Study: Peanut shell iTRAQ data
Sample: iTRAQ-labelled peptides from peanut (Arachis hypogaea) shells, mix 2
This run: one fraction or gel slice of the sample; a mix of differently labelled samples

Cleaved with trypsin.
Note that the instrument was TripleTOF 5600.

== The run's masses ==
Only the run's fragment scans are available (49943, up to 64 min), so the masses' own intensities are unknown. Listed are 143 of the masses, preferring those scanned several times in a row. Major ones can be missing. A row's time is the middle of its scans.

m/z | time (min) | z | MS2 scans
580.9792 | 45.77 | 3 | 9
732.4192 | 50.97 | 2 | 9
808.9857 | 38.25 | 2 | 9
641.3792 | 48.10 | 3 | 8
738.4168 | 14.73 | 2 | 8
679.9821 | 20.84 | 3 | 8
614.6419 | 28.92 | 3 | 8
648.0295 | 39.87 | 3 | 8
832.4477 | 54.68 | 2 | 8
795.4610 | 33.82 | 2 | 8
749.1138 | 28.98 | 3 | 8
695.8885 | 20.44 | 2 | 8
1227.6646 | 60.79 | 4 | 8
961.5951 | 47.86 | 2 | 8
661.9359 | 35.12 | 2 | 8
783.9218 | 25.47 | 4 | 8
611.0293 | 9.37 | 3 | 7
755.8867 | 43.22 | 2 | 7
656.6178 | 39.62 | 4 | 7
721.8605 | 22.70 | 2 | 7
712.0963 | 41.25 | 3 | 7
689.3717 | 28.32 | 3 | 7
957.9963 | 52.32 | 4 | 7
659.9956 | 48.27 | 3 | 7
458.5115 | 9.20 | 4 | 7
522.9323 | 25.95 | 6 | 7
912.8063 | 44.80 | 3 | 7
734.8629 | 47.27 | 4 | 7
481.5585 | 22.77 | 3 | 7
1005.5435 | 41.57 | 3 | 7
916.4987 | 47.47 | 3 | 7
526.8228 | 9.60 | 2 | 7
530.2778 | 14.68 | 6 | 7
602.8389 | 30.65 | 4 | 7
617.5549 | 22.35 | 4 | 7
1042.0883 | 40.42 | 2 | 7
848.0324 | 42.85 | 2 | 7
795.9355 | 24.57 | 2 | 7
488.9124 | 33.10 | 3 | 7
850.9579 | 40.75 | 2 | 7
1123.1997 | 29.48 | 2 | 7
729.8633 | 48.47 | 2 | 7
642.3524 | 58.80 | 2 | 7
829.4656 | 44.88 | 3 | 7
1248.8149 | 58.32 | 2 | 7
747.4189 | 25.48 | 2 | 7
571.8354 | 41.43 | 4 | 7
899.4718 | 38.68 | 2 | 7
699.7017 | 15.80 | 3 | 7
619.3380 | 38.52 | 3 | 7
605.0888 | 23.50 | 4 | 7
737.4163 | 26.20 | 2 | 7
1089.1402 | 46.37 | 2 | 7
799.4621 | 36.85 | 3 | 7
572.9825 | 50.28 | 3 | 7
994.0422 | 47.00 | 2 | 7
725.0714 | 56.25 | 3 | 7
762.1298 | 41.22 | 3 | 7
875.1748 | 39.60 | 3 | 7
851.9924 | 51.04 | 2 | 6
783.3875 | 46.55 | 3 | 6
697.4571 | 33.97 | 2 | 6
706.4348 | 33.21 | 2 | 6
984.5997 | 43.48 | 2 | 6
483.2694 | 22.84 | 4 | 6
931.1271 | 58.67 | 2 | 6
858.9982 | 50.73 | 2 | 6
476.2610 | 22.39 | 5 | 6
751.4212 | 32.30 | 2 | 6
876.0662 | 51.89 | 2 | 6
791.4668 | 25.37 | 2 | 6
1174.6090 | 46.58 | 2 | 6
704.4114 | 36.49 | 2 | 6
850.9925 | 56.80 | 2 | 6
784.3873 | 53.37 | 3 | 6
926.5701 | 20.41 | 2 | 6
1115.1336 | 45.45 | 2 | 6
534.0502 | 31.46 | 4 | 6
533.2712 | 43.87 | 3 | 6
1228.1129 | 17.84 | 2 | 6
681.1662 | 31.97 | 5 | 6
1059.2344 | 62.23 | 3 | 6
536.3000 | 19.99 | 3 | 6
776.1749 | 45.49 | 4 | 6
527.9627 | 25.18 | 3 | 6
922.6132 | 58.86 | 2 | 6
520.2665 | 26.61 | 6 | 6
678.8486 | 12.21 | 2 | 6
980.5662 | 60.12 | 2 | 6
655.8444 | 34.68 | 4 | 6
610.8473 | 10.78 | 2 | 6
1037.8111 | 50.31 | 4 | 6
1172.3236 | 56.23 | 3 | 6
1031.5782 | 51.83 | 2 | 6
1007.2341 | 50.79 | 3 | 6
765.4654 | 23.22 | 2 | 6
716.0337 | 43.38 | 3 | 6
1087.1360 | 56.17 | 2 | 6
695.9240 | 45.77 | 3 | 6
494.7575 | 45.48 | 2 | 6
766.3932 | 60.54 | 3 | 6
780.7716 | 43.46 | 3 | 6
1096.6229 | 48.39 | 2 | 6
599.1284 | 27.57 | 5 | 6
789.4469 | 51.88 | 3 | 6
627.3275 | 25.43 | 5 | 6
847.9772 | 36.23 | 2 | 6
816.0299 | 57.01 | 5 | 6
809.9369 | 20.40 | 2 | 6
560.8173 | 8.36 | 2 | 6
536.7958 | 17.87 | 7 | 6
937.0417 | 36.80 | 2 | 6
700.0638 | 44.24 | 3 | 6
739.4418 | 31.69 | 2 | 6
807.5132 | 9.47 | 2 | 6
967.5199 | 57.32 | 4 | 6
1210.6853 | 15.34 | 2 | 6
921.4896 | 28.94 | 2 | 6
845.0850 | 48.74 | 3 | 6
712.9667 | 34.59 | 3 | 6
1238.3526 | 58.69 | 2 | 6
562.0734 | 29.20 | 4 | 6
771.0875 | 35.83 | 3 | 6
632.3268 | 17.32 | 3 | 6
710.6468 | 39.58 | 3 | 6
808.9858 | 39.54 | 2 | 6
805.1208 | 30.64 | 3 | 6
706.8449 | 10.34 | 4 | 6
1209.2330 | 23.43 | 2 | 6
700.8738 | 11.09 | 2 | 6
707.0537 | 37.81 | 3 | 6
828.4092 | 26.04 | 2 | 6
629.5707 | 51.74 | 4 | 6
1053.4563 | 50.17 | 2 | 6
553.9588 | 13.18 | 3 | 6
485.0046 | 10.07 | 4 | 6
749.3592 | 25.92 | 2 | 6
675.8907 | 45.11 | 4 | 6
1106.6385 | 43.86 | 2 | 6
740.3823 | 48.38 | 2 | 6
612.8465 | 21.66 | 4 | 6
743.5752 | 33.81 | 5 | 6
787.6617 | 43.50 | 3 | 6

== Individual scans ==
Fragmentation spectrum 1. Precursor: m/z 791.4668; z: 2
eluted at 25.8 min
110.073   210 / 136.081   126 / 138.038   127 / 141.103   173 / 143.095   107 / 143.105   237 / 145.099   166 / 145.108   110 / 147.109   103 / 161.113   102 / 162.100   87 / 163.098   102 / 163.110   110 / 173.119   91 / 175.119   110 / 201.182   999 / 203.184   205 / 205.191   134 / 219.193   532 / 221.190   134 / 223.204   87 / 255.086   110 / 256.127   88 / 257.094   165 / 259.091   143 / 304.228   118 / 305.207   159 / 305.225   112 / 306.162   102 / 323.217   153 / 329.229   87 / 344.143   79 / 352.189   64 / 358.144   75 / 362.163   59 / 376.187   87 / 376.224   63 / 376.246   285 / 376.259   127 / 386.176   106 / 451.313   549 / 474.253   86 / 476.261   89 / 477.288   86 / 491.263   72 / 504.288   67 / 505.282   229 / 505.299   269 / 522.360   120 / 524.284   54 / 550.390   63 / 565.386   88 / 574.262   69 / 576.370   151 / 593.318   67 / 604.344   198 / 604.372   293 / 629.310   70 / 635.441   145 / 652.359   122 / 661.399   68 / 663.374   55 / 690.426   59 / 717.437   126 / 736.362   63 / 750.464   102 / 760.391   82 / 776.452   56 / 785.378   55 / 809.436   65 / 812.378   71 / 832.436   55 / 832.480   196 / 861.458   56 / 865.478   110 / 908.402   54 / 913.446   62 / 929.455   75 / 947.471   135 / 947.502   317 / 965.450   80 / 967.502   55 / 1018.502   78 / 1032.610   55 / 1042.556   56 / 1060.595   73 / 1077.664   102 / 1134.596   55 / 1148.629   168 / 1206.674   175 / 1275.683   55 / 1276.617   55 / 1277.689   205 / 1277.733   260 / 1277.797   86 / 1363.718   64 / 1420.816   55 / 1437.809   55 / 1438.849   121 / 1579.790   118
Assignments:
| m/z | ion |
|---|---|
| 451.313 | y1 +K[iTRAQ8plex] |
| 522.360 | y2 +A |
| 635.441 | y3 +L |
| 750.464 | y4 +D |
| 865.478 | y5 +D |
| 1077.664 | y7 +VI |
| 1206.674 | y8 +E |
| 376.246 | b1 +[iTRAQ8plex]-A |
| 505.299 | b2 +E |
| 604.372 | b3 +V |
| 717.437 | b4 +I |
| 832.480 | b5 +D |
| 947.502 | b6 +D |
| 1060.595 | b7 +L |
| 1042.556 | b7-H2O |
| 477.288 | a2 |
| 576.370 | a3 |
| 344.143 | IDD internal |
Proposed sequence: [iTRAQ8plex]-AEVIDDLAK[iTRAQ8plex]
Estimated probability: 99%
Protein: Cysteine proteinase inhibitor (Ahy_A08g040602, A0A445C0E0)

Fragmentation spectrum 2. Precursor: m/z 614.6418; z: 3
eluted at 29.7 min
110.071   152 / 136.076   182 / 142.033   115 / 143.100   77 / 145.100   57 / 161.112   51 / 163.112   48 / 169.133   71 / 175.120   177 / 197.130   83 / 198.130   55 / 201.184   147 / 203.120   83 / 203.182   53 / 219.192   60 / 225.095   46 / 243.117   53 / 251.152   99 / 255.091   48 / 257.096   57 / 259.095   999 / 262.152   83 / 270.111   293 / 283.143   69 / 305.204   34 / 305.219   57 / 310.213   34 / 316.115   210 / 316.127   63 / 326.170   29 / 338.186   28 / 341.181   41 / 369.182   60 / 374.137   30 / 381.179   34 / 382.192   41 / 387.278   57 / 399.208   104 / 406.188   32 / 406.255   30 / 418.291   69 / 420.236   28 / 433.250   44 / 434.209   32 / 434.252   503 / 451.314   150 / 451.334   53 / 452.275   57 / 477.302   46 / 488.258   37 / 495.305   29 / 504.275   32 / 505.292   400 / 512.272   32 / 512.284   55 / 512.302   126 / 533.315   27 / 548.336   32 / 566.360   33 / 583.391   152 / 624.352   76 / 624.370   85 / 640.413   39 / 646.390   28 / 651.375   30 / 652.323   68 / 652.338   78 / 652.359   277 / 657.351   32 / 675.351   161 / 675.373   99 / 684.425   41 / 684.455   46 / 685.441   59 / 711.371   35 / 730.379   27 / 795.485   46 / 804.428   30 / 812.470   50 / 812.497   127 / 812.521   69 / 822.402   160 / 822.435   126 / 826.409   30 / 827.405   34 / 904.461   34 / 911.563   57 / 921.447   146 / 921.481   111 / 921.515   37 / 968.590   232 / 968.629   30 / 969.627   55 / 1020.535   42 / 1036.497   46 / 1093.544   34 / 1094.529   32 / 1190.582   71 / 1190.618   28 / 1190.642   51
Assignments:
| m/z | ion |
|---|---|
| 175.120 | y1 +R |
| 262.152 | y2 +S |
| 399.208 | y3 +H |
| 512.302 | y4 +L |
| 675.351 | y5 +Y |
| 338.186 | y5^2 |
| 822.435 | y6 +F |
| 921.481 | y7 +V |
| 1093.544 | y9 +GD |
| 1190.582 | y10 +P |
| 434.252 | b1 +[iTRAQ8plex]-E |
| 505.292 | b2 +A |
| 652.359 | b3 +F |
| 921.447 | b6 +PGD |
| 1020.535 | b7 +V |
| 657.351 | y5-H2O |
| 804.428 | y6-H2O |
| 904.461 | y7-NH3 |
| 406.255 | a1 |
| 477.302 | a2 |
| 624.370 | a3 |
| 270.111 | PGD internal |
| 110.071 | immonium H |
| 136.076 | immonium Y |
Proposed sequence: [iTRAQ8plex]-EAFPGDVFYLHSR
Estimated probability: 99%
Protein: ATP synthase subunit alpha (atp1, A0A8F2YUP9)

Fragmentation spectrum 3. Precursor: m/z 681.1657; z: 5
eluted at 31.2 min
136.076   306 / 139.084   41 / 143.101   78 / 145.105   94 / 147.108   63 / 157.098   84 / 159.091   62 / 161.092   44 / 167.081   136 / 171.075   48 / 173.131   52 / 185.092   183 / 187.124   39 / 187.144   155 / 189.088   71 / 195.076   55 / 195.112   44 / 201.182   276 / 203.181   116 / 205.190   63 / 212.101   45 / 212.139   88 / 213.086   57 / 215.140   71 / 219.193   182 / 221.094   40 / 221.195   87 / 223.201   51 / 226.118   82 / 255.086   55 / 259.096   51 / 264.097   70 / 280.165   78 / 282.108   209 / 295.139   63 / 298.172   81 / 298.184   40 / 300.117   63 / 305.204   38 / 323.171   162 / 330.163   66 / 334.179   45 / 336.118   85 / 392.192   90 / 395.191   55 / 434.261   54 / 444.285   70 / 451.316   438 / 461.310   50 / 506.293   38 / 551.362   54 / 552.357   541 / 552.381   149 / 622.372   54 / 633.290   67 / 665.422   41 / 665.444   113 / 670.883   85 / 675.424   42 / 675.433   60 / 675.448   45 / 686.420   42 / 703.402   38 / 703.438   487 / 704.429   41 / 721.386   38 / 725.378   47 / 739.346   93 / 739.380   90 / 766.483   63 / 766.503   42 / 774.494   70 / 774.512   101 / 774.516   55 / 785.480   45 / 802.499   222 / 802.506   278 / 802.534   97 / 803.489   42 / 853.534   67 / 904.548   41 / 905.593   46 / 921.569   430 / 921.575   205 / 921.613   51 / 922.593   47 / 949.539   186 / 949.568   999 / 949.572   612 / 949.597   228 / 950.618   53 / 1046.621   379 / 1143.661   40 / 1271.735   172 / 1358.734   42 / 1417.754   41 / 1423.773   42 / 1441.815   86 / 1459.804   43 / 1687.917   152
Assignments:
| m/z | ion |
|---|---|
| 451.316 | y1 +K[iTRAQ8plex] |
| 552.357 | y2 +T |
| 665.444 | y3 +I |
| 766.503 | y4 +T |
| 853.534 | y5 +S |
| 1417.754 | y10 |
| 461.310 | b1 +[iTRAQ8plex]-R |
| 703.438 | b3 +LE |
| 802.506 | b4 +V |
| 949.572 | b5 +F |
| 1046.621 | b6 +P |
| 1143.661 | b7 +P |
| 1271.735 | b8 +Q |
| 1459.804 | b10 +ST |
| 1687.917 | b12 +LD |
| 686.420 | b3-NH3 |
| 785.480 | b4-NH3 |
| 670.883 | b9-H2O^2 |
| 1441.815 | b10-H2O |
| 675.448 | a3 |
| 774.512 | a4 |
| 921.575 | a5 |
| 280.165 | PSI-H2O internal |
| 282.108 | DPS-H2O internal |
| 298.172 | PSI internal |
| 300.117 | DPS internal |
| 323.171 | PPQ internal |
| 330.163 | TLD internal |
| 336.118 | YGD internal |
| 136.076 | immonium Y |
Proposed sequence: [iTRAQ8plex]-RLEVFPPQSTLDPSIYGDQTSTITK[iTRAQ8plex]
Estimated probability: 99%
Protein: Lipoxygenase (DS421_19g647410, A0A6B9V5K7)

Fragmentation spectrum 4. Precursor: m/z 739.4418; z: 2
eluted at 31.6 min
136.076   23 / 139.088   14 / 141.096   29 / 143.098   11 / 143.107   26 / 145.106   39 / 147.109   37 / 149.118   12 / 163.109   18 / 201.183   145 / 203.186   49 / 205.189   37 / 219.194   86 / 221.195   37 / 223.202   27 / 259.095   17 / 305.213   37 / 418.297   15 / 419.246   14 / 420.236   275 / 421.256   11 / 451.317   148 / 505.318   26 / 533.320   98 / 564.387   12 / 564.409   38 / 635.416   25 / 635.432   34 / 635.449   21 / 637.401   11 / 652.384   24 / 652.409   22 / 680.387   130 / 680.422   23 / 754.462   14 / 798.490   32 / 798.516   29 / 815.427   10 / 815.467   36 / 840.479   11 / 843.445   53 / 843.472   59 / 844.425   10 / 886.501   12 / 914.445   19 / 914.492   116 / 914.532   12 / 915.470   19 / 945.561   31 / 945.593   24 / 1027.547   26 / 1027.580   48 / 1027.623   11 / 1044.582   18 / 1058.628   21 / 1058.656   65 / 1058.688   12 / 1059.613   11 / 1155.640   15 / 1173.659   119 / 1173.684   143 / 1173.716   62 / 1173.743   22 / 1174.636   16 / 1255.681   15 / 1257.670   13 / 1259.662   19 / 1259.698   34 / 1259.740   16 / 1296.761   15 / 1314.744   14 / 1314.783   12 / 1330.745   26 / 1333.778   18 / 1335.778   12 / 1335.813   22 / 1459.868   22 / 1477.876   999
Assignments:
| m/z | ion |
|---|---|
| 451.317 | y1 +K[iTRAQ8plex] |
| 564.409 | y2 +L |
| 635.432 | y3 +A |
| 798.490 | y4 +Y |
| 945.561 | y5 +F |
| 1058.656 | y6 +L |
| 420.236 | b1 +[iTRAQ8plex]-D |
| 533.320 | b2 +L |
| 680.387 | b3 +F |
| 843.445 | b4 +Y |
| 914.492 | b5 +A |
| 1027.580 | b6 +L |
| 505.318 | a2 |
| 652.409 | a3 |
| 1477.876 | p |
| 136.076 | immonium Y |
| 305.213 | intact tag |
Proposed sequence: [iTRAQ8plex]-DLFYALK[iTRAQ8plex]
Estimated probability: 99%
Protein: Dolichyl-diphosphooligosaccharide--protein glycosyltransferase subunit 2 (Ahy_A02g009127, A0A445EFV7)

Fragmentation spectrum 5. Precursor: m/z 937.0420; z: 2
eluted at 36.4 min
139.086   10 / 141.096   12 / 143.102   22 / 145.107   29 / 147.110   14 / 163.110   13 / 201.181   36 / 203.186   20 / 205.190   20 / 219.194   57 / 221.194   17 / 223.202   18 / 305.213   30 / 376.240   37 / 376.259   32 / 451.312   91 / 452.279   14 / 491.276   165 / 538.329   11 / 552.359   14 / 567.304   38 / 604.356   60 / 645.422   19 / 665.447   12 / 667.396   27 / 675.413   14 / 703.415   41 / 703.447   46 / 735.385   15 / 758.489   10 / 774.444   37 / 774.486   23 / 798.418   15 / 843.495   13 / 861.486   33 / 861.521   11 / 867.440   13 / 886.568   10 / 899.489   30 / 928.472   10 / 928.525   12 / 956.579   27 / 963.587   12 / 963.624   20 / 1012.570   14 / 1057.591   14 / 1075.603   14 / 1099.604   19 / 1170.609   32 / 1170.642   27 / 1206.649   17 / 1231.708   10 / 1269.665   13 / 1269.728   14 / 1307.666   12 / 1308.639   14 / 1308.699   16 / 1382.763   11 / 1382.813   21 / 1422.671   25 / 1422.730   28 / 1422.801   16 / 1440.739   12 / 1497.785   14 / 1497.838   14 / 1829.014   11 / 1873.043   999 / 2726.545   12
Assignments:
| m/z | ion |
|---|---|
| 451.312 | y1 +K[iTRAQ8plex] |
| 667.396 | y3 +TD |
| 798.418 | y4 +M |
| 899.489 | y5 +T |
| 1012.570 | y6 +L |
| 1099.604 | y7 +S |
| 1170.642 | y8 +A |
| 1269.728 | y9 +V |
| 1382.763 | y10 +L |
| 1497.838 | y11 +D |
| 491.276 | b2 +[iTRAQ8plex]-AD |
| 604.356 | b3 +L |
| 703.415 | b4 +V |
| 861.486 | b6 +AS |
| 1075.603 | b8 +LT |
| 1206.649 | b9 +M |
| 1422.730 | b11 +TD |
| 843.495 | b6-H2O |
| 956.579 | b7-H2O |
| 928.525 | p-NH3^2 |
| 1873.043 | p |
| 305.213 | intact tag |
Proposed sequence: [iTRAQ8plex]-ADLVASLTMTDK[iTRAQ8plex]
Estimated probability: 99%
Protein: Mitochondrial outer membrane protein porin (Ahy_A10g047731, A0A445B3G3)

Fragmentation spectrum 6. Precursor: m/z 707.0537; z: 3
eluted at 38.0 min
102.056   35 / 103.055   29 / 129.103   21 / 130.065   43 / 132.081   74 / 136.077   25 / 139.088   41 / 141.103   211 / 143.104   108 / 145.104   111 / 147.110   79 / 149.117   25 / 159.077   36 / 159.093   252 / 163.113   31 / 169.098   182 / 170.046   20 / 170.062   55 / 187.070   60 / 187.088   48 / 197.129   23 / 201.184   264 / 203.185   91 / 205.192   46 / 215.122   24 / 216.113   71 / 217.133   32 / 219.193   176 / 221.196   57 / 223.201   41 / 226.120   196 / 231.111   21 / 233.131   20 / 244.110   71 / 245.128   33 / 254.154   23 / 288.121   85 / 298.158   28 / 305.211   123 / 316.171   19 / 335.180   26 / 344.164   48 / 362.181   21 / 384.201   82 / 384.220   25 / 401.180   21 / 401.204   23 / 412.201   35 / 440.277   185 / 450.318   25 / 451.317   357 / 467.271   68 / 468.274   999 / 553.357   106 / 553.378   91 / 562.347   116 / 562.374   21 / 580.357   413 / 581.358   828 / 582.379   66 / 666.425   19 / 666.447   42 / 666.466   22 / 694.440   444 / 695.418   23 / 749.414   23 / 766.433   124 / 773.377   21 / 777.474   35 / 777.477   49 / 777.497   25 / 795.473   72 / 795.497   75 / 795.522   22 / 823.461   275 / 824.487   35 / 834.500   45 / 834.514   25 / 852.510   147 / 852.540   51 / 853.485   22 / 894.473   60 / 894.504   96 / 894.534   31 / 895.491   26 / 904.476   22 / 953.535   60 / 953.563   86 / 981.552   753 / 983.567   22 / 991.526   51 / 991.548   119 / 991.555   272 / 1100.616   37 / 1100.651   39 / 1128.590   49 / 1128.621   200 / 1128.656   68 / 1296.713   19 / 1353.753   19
Assignments:
| m/z | ion |
|---|---|
| 451.317 | y1 +K[iTRAQ8plex] |
| 580.357 | y2 +E |
| 766.433 | y3 +W |
| 823.461 | y4 +G |
| 894.504 | y5 +A |
| 991.548 | y6 +P |
| 468.274 | b1 +[iTRAQ8plex]-Y |
| 581.358 | b2 +I |
| 694.440 | b3 +I |
| 795.497 | b4 +T |
| 852.510 | b5 +G |
| 981.552 | b6 +E |
| 1128.621 | b7 +F |
| 1296.713 | b9 +PA |
| 562.347 | y2-H2O |
| 749.414 | y3-NH3 |
| 777.477 | b4-H2O |
| 834.500 | b5-H2O |
| 440.277 | a1 |
| 553.357 | a2 |
| 666.447 | a3 |
| 953.563 | a6 |
| 141.103 | PA-CO internal |
| 159.077 | TG internal |
| 169.098 | PA internal |
| 187.070 | GE internal |
| 216.113 | GW-CO internal |
| 217.133 | FP-CO internal |
| 226.120 | PAG internal |
| 244.110 | GW internal |
| 245.128 | FP internal |
| 288.121 | TGE internal |
| 401.204 | ITGE internal |
| 102.056 | immonium E |
| 136.077 | immonium Y |
| 159.093 | immonium W |
| 305.211 | intact tag |
Proposed sequence: [iTRAQ8plex]-YIITGEFPAGWEK[iTRAQ8plex]
Estimated probability: 99%
Protein: transketolase (Ahy_B09g099515, A0A444XUY6)

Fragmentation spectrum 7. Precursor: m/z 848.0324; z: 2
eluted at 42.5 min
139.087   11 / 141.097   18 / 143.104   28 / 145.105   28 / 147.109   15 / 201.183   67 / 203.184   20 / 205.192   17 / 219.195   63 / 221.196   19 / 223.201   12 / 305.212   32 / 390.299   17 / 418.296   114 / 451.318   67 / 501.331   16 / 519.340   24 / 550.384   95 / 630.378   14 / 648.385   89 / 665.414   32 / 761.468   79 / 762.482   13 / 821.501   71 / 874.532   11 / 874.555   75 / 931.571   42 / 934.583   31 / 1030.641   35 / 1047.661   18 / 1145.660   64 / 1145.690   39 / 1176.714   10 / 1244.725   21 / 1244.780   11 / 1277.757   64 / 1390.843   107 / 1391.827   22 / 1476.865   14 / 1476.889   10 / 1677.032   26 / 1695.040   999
Assignments:
| m/z | ion |
|---|---|
| 451.318 | y1 +K[iTRAQ8plex] |
| 550.384 | y2 +V |
| 665.414 | y3 +D |
| 821.501 | y5 +GV |
| 934.583 | y6 +L |
| 1047.661 | y7 +L |
| 1176.714 | y8 +E |
| 1277.757 | y9 +T |
| 418.296 | b1 +[iTRAQ8plex]-L |
| 519.340 | b2 +T |
| 648.385 | b3 +E |
| 761.468 | b4 +L |
| 874.555 | b5 +L |
| 931.571 | b6 +G |
| 1030.641 | b7 +V |
| 1145.660 | b8 +D |
| 1244.725 | b9 +V |
| 501.331 | b2-H2O |
| 630.378 | b3-H2O |
| 390.299 | a1 |
| 1695.040 | p |
| 305.212 | intact tag |
Proposed sequence: [iTRAQ8plex]-LTELLGVDVK[iTRAQ8plex]
Estimated probability: 99%
Protein: Phosphoglycerate kinase (Ahy_B08g090732, A0A444Y0J8)

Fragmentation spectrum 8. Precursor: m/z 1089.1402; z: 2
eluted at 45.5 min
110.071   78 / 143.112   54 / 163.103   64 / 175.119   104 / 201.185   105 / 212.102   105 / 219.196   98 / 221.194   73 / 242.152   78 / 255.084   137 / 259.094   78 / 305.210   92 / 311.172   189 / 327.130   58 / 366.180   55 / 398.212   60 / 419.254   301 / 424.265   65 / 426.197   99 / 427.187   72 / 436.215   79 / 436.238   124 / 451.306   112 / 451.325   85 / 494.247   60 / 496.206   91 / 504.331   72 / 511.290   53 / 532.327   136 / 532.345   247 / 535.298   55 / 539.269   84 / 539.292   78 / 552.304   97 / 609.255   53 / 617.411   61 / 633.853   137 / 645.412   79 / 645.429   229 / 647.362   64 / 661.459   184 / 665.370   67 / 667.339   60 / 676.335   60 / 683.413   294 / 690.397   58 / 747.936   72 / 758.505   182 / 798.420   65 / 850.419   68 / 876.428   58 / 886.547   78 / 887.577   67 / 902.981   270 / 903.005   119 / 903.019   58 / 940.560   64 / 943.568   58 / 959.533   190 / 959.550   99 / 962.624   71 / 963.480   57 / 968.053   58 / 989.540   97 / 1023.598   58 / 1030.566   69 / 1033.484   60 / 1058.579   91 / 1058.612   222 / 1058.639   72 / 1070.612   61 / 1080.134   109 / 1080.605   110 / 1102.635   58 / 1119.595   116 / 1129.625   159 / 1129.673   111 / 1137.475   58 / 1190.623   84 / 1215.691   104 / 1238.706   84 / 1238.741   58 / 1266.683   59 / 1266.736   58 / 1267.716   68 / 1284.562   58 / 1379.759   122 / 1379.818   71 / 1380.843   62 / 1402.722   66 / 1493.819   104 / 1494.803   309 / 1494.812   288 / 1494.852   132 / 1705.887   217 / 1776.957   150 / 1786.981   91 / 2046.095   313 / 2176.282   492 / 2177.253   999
Assignments:
| m/z | ion |
|---|---|
| 451.325 | y1 +K[iTRAQ8plex] |
| 661.459 | y3 +PL |
| 962.624 | y6 +STL |
| 532.345 | b2 +[iTRAQ8plex]-LN |
| 647.362 | b3 +D |
| 876.428 | b5 +DN |
| 989.540 | b6 +L |
| 1215.691 | b8 +LL |
| 1080.134 | p-H2O^2 |
Proposed sequence: [iTRAQ8plex]-LNDDNLLLSTLPLK[iTRAQ8plex]
Estimated probability: 90%
Protein: protein-serine/threonine phosphatase (Ahy_B03g062361, A0A444ZUD6)

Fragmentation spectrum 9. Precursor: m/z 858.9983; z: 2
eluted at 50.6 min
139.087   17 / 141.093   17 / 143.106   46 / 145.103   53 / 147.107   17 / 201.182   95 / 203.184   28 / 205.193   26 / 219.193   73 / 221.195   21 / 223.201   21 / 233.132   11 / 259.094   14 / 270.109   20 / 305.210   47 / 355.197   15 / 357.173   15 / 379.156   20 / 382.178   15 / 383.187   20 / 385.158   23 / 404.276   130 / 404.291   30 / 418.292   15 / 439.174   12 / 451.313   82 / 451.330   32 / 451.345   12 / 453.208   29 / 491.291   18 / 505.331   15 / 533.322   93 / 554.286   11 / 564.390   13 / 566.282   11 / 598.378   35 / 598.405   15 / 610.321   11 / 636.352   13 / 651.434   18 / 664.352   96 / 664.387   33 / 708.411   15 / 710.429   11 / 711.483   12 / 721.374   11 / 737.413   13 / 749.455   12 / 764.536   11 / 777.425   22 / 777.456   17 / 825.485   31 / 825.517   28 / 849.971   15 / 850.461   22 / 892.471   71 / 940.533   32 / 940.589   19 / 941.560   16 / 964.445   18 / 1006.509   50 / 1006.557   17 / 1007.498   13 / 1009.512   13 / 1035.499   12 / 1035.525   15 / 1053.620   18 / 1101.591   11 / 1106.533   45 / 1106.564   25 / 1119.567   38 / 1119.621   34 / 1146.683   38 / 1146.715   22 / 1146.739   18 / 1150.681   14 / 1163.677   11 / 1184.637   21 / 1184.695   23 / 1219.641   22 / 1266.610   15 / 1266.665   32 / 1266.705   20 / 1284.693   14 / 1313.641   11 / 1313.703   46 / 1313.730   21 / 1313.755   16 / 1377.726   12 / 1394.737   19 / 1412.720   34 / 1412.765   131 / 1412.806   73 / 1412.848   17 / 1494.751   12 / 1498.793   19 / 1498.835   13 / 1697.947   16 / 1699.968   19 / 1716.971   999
Assignments:
| m/z | ion |
|---|---|
| 451.313 | y1 +K[iTRAQ8plex] |
| 598.378 | y2 +F |
| 711.483 | y3 +L |
| 825.517 | y4 +N |
| 940.533 | y5 +D |
| 1053.620 | y6 +I |
| 1313.703 | y8 +EM |
| 404.276 | b1 +[iTRAQ8plex]-V |
| 533.322 | b2 +E |
| 664.352 | b3 +M |
| 777.456 | b4 +I |
| 892.471 | b5 +D |
| 1006.509 | b6 +N |
| 1119.621 | b7 +L |
| 1266.665 | b8 +F |
| 1101.591 | b7-H2O |
| 505.331 | a2 |
| 749.455 | a4 |
| 1716.971 | p |
| 305.210 | intact tag |
Proposed sequence: [iTRAQ8plex]-VEMIDNLFK[iTRAQ8plex]
Estimated probability: 99%
Protein: Protein argonaute (Ahy_A04g021608, A0A445DKV8)

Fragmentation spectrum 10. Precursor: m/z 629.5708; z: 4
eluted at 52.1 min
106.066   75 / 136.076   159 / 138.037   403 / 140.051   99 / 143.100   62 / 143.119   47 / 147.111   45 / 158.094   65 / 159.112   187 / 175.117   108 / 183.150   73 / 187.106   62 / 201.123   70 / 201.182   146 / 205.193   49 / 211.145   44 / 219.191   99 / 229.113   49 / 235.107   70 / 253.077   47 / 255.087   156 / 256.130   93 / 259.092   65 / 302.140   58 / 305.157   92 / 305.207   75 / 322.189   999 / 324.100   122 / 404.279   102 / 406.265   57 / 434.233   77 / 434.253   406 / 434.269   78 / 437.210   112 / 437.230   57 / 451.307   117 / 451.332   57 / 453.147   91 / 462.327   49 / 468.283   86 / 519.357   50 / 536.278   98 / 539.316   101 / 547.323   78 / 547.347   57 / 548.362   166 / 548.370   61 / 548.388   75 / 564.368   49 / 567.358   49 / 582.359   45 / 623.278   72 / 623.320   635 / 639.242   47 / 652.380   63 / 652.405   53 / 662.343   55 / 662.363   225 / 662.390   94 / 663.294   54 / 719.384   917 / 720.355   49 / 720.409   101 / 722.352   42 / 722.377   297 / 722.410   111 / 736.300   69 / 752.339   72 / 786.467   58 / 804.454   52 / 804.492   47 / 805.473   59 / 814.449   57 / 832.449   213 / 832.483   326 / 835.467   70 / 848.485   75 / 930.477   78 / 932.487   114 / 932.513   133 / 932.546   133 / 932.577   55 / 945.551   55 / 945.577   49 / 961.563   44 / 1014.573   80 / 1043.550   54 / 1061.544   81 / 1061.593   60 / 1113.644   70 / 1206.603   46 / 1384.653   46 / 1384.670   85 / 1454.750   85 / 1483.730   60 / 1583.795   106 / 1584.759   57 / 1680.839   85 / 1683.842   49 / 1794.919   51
Assignments:
| m/z | ion |
|---|---|
| 175.117 | y1 +R |
| 322.189 | y2 +F |
| 437.210 | y3 +D |
| 623.278 | y5 +AD |
| 722.352 | y6 +V |
| 932.487 | y8 +LP |
| 1061.544 | y9 +E |
| 1454.750 | b11 |
| 1583.795 | b12 +E |
| 158.094 | y1-NH3 |
| 305.157 | y2-NH3 |
Proposed sequence: [iTRAQ8plex]-SSDILPEGLTHELPVADDFR
Estimated probability: 90%
Protein: Ubiquitin-like modifier-activating enzyme 5 (Ahy_A09g046722, A0A445BQT6)

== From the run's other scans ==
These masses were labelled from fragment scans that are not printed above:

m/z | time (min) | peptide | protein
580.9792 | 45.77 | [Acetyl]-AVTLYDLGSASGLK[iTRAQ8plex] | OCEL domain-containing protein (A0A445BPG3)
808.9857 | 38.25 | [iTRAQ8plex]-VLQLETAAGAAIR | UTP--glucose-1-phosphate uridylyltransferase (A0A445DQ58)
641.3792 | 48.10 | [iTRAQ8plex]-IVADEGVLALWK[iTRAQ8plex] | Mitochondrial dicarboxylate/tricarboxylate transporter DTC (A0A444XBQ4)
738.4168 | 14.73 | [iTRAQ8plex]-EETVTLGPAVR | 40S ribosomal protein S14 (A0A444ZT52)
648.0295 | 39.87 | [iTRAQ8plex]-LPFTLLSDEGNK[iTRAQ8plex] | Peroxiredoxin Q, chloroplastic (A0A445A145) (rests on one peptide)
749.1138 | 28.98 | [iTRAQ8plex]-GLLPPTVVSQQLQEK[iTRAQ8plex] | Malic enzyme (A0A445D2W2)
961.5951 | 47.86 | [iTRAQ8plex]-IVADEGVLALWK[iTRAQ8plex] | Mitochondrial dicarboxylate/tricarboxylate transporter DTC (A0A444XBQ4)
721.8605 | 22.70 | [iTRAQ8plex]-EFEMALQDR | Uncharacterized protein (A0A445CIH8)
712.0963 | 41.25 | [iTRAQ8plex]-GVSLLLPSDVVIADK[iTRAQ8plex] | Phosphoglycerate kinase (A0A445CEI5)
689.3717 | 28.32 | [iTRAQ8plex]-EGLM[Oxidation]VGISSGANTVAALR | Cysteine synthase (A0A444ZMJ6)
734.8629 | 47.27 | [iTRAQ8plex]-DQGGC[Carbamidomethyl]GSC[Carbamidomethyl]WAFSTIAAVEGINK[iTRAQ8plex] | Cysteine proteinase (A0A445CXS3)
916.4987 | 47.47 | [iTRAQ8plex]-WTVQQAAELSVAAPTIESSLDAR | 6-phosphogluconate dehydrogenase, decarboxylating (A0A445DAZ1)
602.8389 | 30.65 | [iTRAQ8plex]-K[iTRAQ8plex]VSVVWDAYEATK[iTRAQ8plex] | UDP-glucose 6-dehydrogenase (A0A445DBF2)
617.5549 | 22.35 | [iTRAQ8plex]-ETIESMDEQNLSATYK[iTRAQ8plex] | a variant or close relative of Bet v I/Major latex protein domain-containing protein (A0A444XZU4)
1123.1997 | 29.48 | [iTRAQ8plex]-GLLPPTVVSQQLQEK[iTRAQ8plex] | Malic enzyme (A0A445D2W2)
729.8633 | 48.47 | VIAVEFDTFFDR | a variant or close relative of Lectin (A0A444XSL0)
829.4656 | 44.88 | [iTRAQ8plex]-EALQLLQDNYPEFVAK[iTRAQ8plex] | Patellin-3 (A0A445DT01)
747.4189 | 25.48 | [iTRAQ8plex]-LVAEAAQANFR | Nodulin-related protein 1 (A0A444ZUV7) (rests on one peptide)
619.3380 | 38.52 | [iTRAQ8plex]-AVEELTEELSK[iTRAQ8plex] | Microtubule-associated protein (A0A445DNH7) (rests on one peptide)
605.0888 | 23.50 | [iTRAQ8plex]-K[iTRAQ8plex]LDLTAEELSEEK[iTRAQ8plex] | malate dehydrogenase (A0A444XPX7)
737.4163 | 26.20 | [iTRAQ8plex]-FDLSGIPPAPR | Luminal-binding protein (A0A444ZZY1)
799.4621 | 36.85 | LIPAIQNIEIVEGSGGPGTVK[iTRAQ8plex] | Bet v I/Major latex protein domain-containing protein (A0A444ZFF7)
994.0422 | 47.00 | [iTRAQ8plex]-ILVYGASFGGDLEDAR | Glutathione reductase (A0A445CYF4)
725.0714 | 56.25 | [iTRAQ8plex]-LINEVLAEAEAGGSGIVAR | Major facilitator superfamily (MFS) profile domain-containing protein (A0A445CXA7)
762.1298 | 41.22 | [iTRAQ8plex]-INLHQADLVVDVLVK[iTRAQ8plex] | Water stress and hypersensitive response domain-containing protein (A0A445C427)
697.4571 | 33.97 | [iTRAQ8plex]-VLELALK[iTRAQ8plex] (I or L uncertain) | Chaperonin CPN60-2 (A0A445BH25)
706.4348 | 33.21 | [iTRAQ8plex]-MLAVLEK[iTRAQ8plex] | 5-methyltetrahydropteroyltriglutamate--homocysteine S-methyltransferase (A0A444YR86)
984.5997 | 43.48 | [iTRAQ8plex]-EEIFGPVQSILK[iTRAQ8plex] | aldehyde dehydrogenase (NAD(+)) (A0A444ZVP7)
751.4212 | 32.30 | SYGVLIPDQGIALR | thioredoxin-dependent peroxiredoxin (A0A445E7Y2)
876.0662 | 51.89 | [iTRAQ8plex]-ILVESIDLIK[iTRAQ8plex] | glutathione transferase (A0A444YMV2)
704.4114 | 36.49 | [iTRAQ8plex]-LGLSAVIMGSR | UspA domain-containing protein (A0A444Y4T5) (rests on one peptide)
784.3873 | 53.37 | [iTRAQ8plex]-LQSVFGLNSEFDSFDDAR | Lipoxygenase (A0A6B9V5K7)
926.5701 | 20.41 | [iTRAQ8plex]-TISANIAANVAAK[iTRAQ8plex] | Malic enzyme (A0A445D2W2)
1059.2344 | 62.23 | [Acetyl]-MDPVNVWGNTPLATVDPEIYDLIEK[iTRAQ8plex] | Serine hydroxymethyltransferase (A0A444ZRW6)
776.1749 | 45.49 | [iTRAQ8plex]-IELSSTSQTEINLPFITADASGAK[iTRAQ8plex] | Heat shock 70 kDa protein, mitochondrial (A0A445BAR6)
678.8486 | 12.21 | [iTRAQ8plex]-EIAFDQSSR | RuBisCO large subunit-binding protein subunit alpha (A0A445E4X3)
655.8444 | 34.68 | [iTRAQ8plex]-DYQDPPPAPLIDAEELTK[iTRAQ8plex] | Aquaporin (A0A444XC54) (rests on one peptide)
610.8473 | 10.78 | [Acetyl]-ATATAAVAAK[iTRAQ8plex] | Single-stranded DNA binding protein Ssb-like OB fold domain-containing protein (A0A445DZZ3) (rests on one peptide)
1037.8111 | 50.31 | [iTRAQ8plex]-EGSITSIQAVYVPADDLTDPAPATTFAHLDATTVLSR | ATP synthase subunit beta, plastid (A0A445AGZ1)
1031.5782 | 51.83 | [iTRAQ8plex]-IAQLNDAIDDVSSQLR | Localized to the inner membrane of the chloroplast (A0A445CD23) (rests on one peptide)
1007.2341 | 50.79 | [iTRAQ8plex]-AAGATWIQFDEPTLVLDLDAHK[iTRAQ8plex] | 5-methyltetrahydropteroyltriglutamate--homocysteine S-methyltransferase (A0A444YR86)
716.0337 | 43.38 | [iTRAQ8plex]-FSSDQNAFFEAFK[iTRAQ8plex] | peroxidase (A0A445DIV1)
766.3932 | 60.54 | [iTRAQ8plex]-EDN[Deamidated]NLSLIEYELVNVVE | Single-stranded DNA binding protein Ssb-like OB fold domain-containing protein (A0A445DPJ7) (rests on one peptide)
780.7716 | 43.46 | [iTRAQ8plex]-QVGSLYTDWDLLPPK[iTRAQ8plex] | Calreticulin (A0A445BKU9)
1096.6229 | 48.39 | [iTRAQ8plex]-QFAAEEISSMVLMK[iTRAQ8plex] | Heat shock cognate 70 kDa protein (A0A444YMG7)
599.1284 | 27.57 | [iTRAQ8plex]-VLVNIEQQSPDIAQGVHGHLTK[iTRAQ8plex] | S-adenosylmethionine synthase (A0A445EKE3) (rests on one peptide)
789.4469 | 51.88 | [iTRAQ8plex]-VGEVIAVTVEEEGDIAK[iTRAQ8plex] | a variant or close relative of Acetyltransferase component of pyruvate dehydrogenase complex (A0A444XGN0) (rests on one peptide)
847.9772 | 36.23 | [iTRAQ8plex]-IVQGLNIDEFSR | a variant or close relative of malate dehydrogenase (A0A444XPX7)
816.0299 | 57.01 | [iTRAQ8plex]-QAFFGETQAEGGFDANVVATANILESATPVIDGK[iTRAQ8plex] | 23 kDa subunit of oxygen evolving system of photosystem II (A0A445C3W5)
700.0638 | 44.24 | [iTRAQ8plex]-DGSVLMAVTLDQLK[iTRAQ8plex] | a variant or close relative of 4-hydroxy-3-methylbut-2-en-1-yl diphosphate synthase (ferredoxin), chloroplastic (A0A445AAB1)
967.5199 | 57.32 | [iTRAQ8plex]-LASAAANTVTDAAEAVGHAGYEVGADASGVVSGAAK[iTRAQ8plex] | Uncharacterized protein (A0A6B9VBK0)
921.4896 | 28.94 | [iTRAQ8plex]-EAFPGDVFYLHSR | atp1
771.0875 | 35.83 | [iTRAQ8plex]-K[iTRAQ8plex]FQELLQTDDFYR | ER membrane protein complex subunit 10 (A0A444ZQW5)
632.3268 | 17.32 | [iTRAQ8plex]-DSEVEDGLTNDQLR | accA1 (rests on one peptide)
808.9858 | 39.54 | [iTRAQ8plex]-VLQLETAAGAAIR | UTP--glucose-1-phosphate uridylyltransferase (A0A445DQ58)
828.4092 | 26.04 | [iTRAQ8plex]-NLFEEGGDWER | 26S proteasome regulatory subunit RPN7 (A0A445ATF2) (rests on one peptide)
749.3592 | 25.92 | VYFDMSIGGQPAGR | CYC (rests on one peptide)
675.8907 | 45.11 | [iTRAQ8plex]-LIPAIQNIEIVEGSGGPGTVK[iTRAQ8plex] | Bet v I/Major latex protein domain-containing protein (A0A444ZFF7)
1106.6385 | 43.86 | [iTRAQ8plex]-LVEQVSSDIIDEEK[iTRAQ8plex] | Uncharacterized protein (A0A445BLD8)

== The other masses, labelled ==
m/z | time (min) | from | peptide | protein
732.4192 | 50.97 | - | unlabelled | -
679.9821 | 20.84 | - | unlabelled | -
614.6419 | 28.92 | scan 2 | [iTRAQ8plex]-EAFPGDVFYLHSR | atp1
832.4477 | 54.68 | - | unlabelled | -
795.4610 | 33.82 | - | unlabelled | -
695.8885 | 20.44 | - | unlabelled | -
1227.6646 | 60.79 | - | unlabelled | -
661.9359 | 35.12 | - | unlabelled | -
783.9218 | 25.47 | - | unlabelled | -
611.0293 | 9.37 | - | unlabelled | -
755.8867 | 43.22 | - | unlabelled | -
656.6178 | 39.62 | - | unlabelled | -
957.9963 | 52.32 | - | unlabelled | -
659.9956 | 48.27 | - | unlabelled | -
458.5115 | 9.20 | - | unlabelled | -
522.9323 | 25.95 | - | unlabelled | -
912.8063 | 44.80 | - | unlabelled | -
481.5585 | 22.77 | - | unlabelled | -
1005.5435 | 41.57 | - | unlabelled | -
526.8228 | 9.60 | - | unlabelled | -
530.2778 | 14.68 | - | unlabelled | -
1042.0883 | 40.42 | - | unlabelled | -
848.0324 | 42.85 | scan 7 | [iTRAQ8plex]-LTELLGVDVK[iTRAQ8plex] | Phosphoglycerate kinase (A0A444Y0J8)
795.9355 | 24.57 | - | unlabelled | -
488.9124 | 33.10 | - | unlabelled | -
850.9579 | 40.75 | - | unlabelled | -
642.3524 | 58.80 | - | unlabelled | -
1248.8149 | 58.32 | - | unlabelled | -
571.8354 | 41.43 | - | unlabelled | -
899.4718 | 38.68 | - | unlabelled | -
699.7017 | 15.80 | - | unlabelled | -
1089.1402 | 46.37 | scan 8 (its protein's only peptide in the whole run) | [iTRAQ8plex]-LNDDNLLLSTLPLK[iTRAQ8plex] | protein-serine/threonine phosphatase (A0A444ZUD6) (rests on one peptide)
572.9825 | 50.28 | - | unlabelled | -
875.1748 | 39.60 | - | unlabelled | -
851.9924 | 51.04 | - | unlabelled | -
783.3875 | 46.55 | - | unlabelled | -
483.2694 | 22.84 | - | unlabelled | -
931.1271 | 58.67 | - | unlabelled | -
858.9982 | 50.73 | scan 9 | [iTRAQ8plex]-VEMIDNLFK[iTRAQ8plex] | Protein argonaute (A0A445DKV8)
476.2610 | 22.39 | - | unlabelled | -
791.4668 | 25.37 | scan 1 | [iTRAQ8plex]-AEVIDDLAK[iTRAQ8plex] | Cysteine proteinase inhibitor (A0A445C0E0)
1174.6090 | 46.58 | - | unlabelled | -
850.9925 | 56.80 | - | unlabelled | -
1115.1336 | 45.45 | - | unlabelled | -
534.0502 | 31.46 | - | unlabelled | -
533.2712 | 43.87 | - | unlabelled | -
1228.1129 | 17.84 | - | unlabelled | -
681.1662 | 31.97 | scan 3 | [iTRAQ8plex]-RLEVFPPQSTLDPSIYGDQTSTITK[iTRAQ8plex] | Lipoxygenase (A0A6B9V5K7)
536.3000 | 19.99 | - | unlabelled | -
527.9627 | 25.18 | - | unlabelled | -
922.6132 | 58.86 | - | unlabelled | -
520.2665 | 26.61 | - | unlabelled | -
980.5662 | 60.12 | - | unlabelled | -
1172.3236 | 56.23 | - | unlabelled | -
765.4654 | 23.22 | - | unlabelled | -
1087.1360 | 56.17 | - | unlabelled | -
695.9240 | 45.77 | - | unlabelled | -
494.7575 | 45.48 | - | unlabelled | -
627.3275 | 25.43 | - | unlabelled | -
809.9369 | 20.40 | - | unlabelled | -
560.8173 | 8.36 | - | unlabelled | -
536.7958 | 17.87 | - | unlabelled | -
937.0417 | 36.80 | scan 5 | [iTRAQ8plex]-ADLVASLTMTDK[iTRAQ8plex] | Mitochondrial outer membrane protein porin (A0A445B3G3)
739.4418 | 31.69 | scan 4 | [iTRAQ8plex]-DLFYALK[iTRAQ8plex] | Dolichyl-diphosphooligosaccharide--protein glycosyltransferase subunit 2 (A0A445EFV7)
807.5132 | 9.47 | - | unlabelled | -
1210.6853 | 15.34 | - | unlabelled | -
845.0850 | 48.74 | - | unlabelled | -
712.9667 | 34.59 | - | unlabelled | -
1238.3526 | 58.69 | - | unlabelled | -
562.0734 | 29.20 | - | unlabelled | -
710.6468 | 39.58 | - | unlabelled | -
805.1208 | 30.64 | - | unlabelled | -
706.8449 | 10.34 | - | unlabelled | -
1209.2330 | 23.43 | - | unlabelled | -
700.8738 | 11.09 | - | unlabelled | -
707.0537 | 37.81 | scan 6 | [iTRAQ8plex]-YIITGEFPAGWEK[iTRAQ8plex] | transketolase (A0A444XUY6)
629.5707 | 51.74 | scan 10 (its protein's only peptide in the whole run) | [iTRAQ8plex]-SSDILPEGLTHELPVADDFR | Ubiquitin-like modifier-activating enzyme 5 (A0A445BQT6) (rests on one peptide)
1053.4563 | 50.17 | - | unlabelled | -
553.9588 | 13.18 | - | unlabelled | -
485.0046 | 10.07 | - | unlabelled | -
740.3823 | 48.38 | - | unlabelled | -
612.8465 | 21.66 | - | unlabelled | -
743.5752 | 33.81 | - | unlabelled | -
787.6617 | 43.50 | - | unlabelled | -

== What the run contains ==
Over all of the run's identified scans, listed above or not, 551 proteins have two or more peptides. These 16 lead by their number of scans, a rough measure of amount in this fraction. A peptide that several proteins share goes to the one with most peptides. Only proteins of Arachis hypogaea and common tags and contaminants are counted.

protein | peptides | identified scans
Alpha-methyl-mannoside-specific lectin (Q70DJ5) | 10 | 415
Heat shock cognate 70 kDa protein (Ahy_B06g081994, A0A444YMG7) | 19 | 94
Lectin (Ahy_B09g098987, A0A444XSL0) | 19 | 86
Glyceraldehyde-3-phosphate dehydrogenase (Ahy_B08g088981, A0A444XWG6) | 7 | 85
Bet v I/Major latex protein domain-containing protein (Ahy_B04g070188, A0A444ZFF7) | 6 | 79
ATP synthase subunit alpha (atp1, A0A8F2YUP9) | 2 | 75
Lipoxygenase (DS421_19g647410, A0A6B9V5K7) | 12 | 66
Tr-type G domain-containing protein (Ahy_B08g091358, A0A444Y212) | 12 | 62
Catalase (Ahy_A08g037744, A0A445BRP0) | 6 | 52
malate dehydrogenase (Ahy_B09g097821, A0A444XPX7) | 8 | 51
Bet v I/Major latex protein domain-containing protein (Ahy_B08g090263, A0A444XZU4) | 3 | 48
33 kDa subunit of oxygen evolving system of photosystem II (Ahy_A01g004653, A0A445EWR5) | 5 | 47
Vacuolar proton pump subunit B (Ahy_A09g041904, A0A445BE58) | 7 | 41
Heat shock 70 kDa protein, mitochondrial (Ahy_A10g050887, A0A445BAR6) | 6 | 41
Malic enzyme (Ahy_A05g023259, A0A445D2W2) | 8 | 40
Luminal-binding protein (Ahy_B03g064609, A0A444ZZY1) | 10 | 37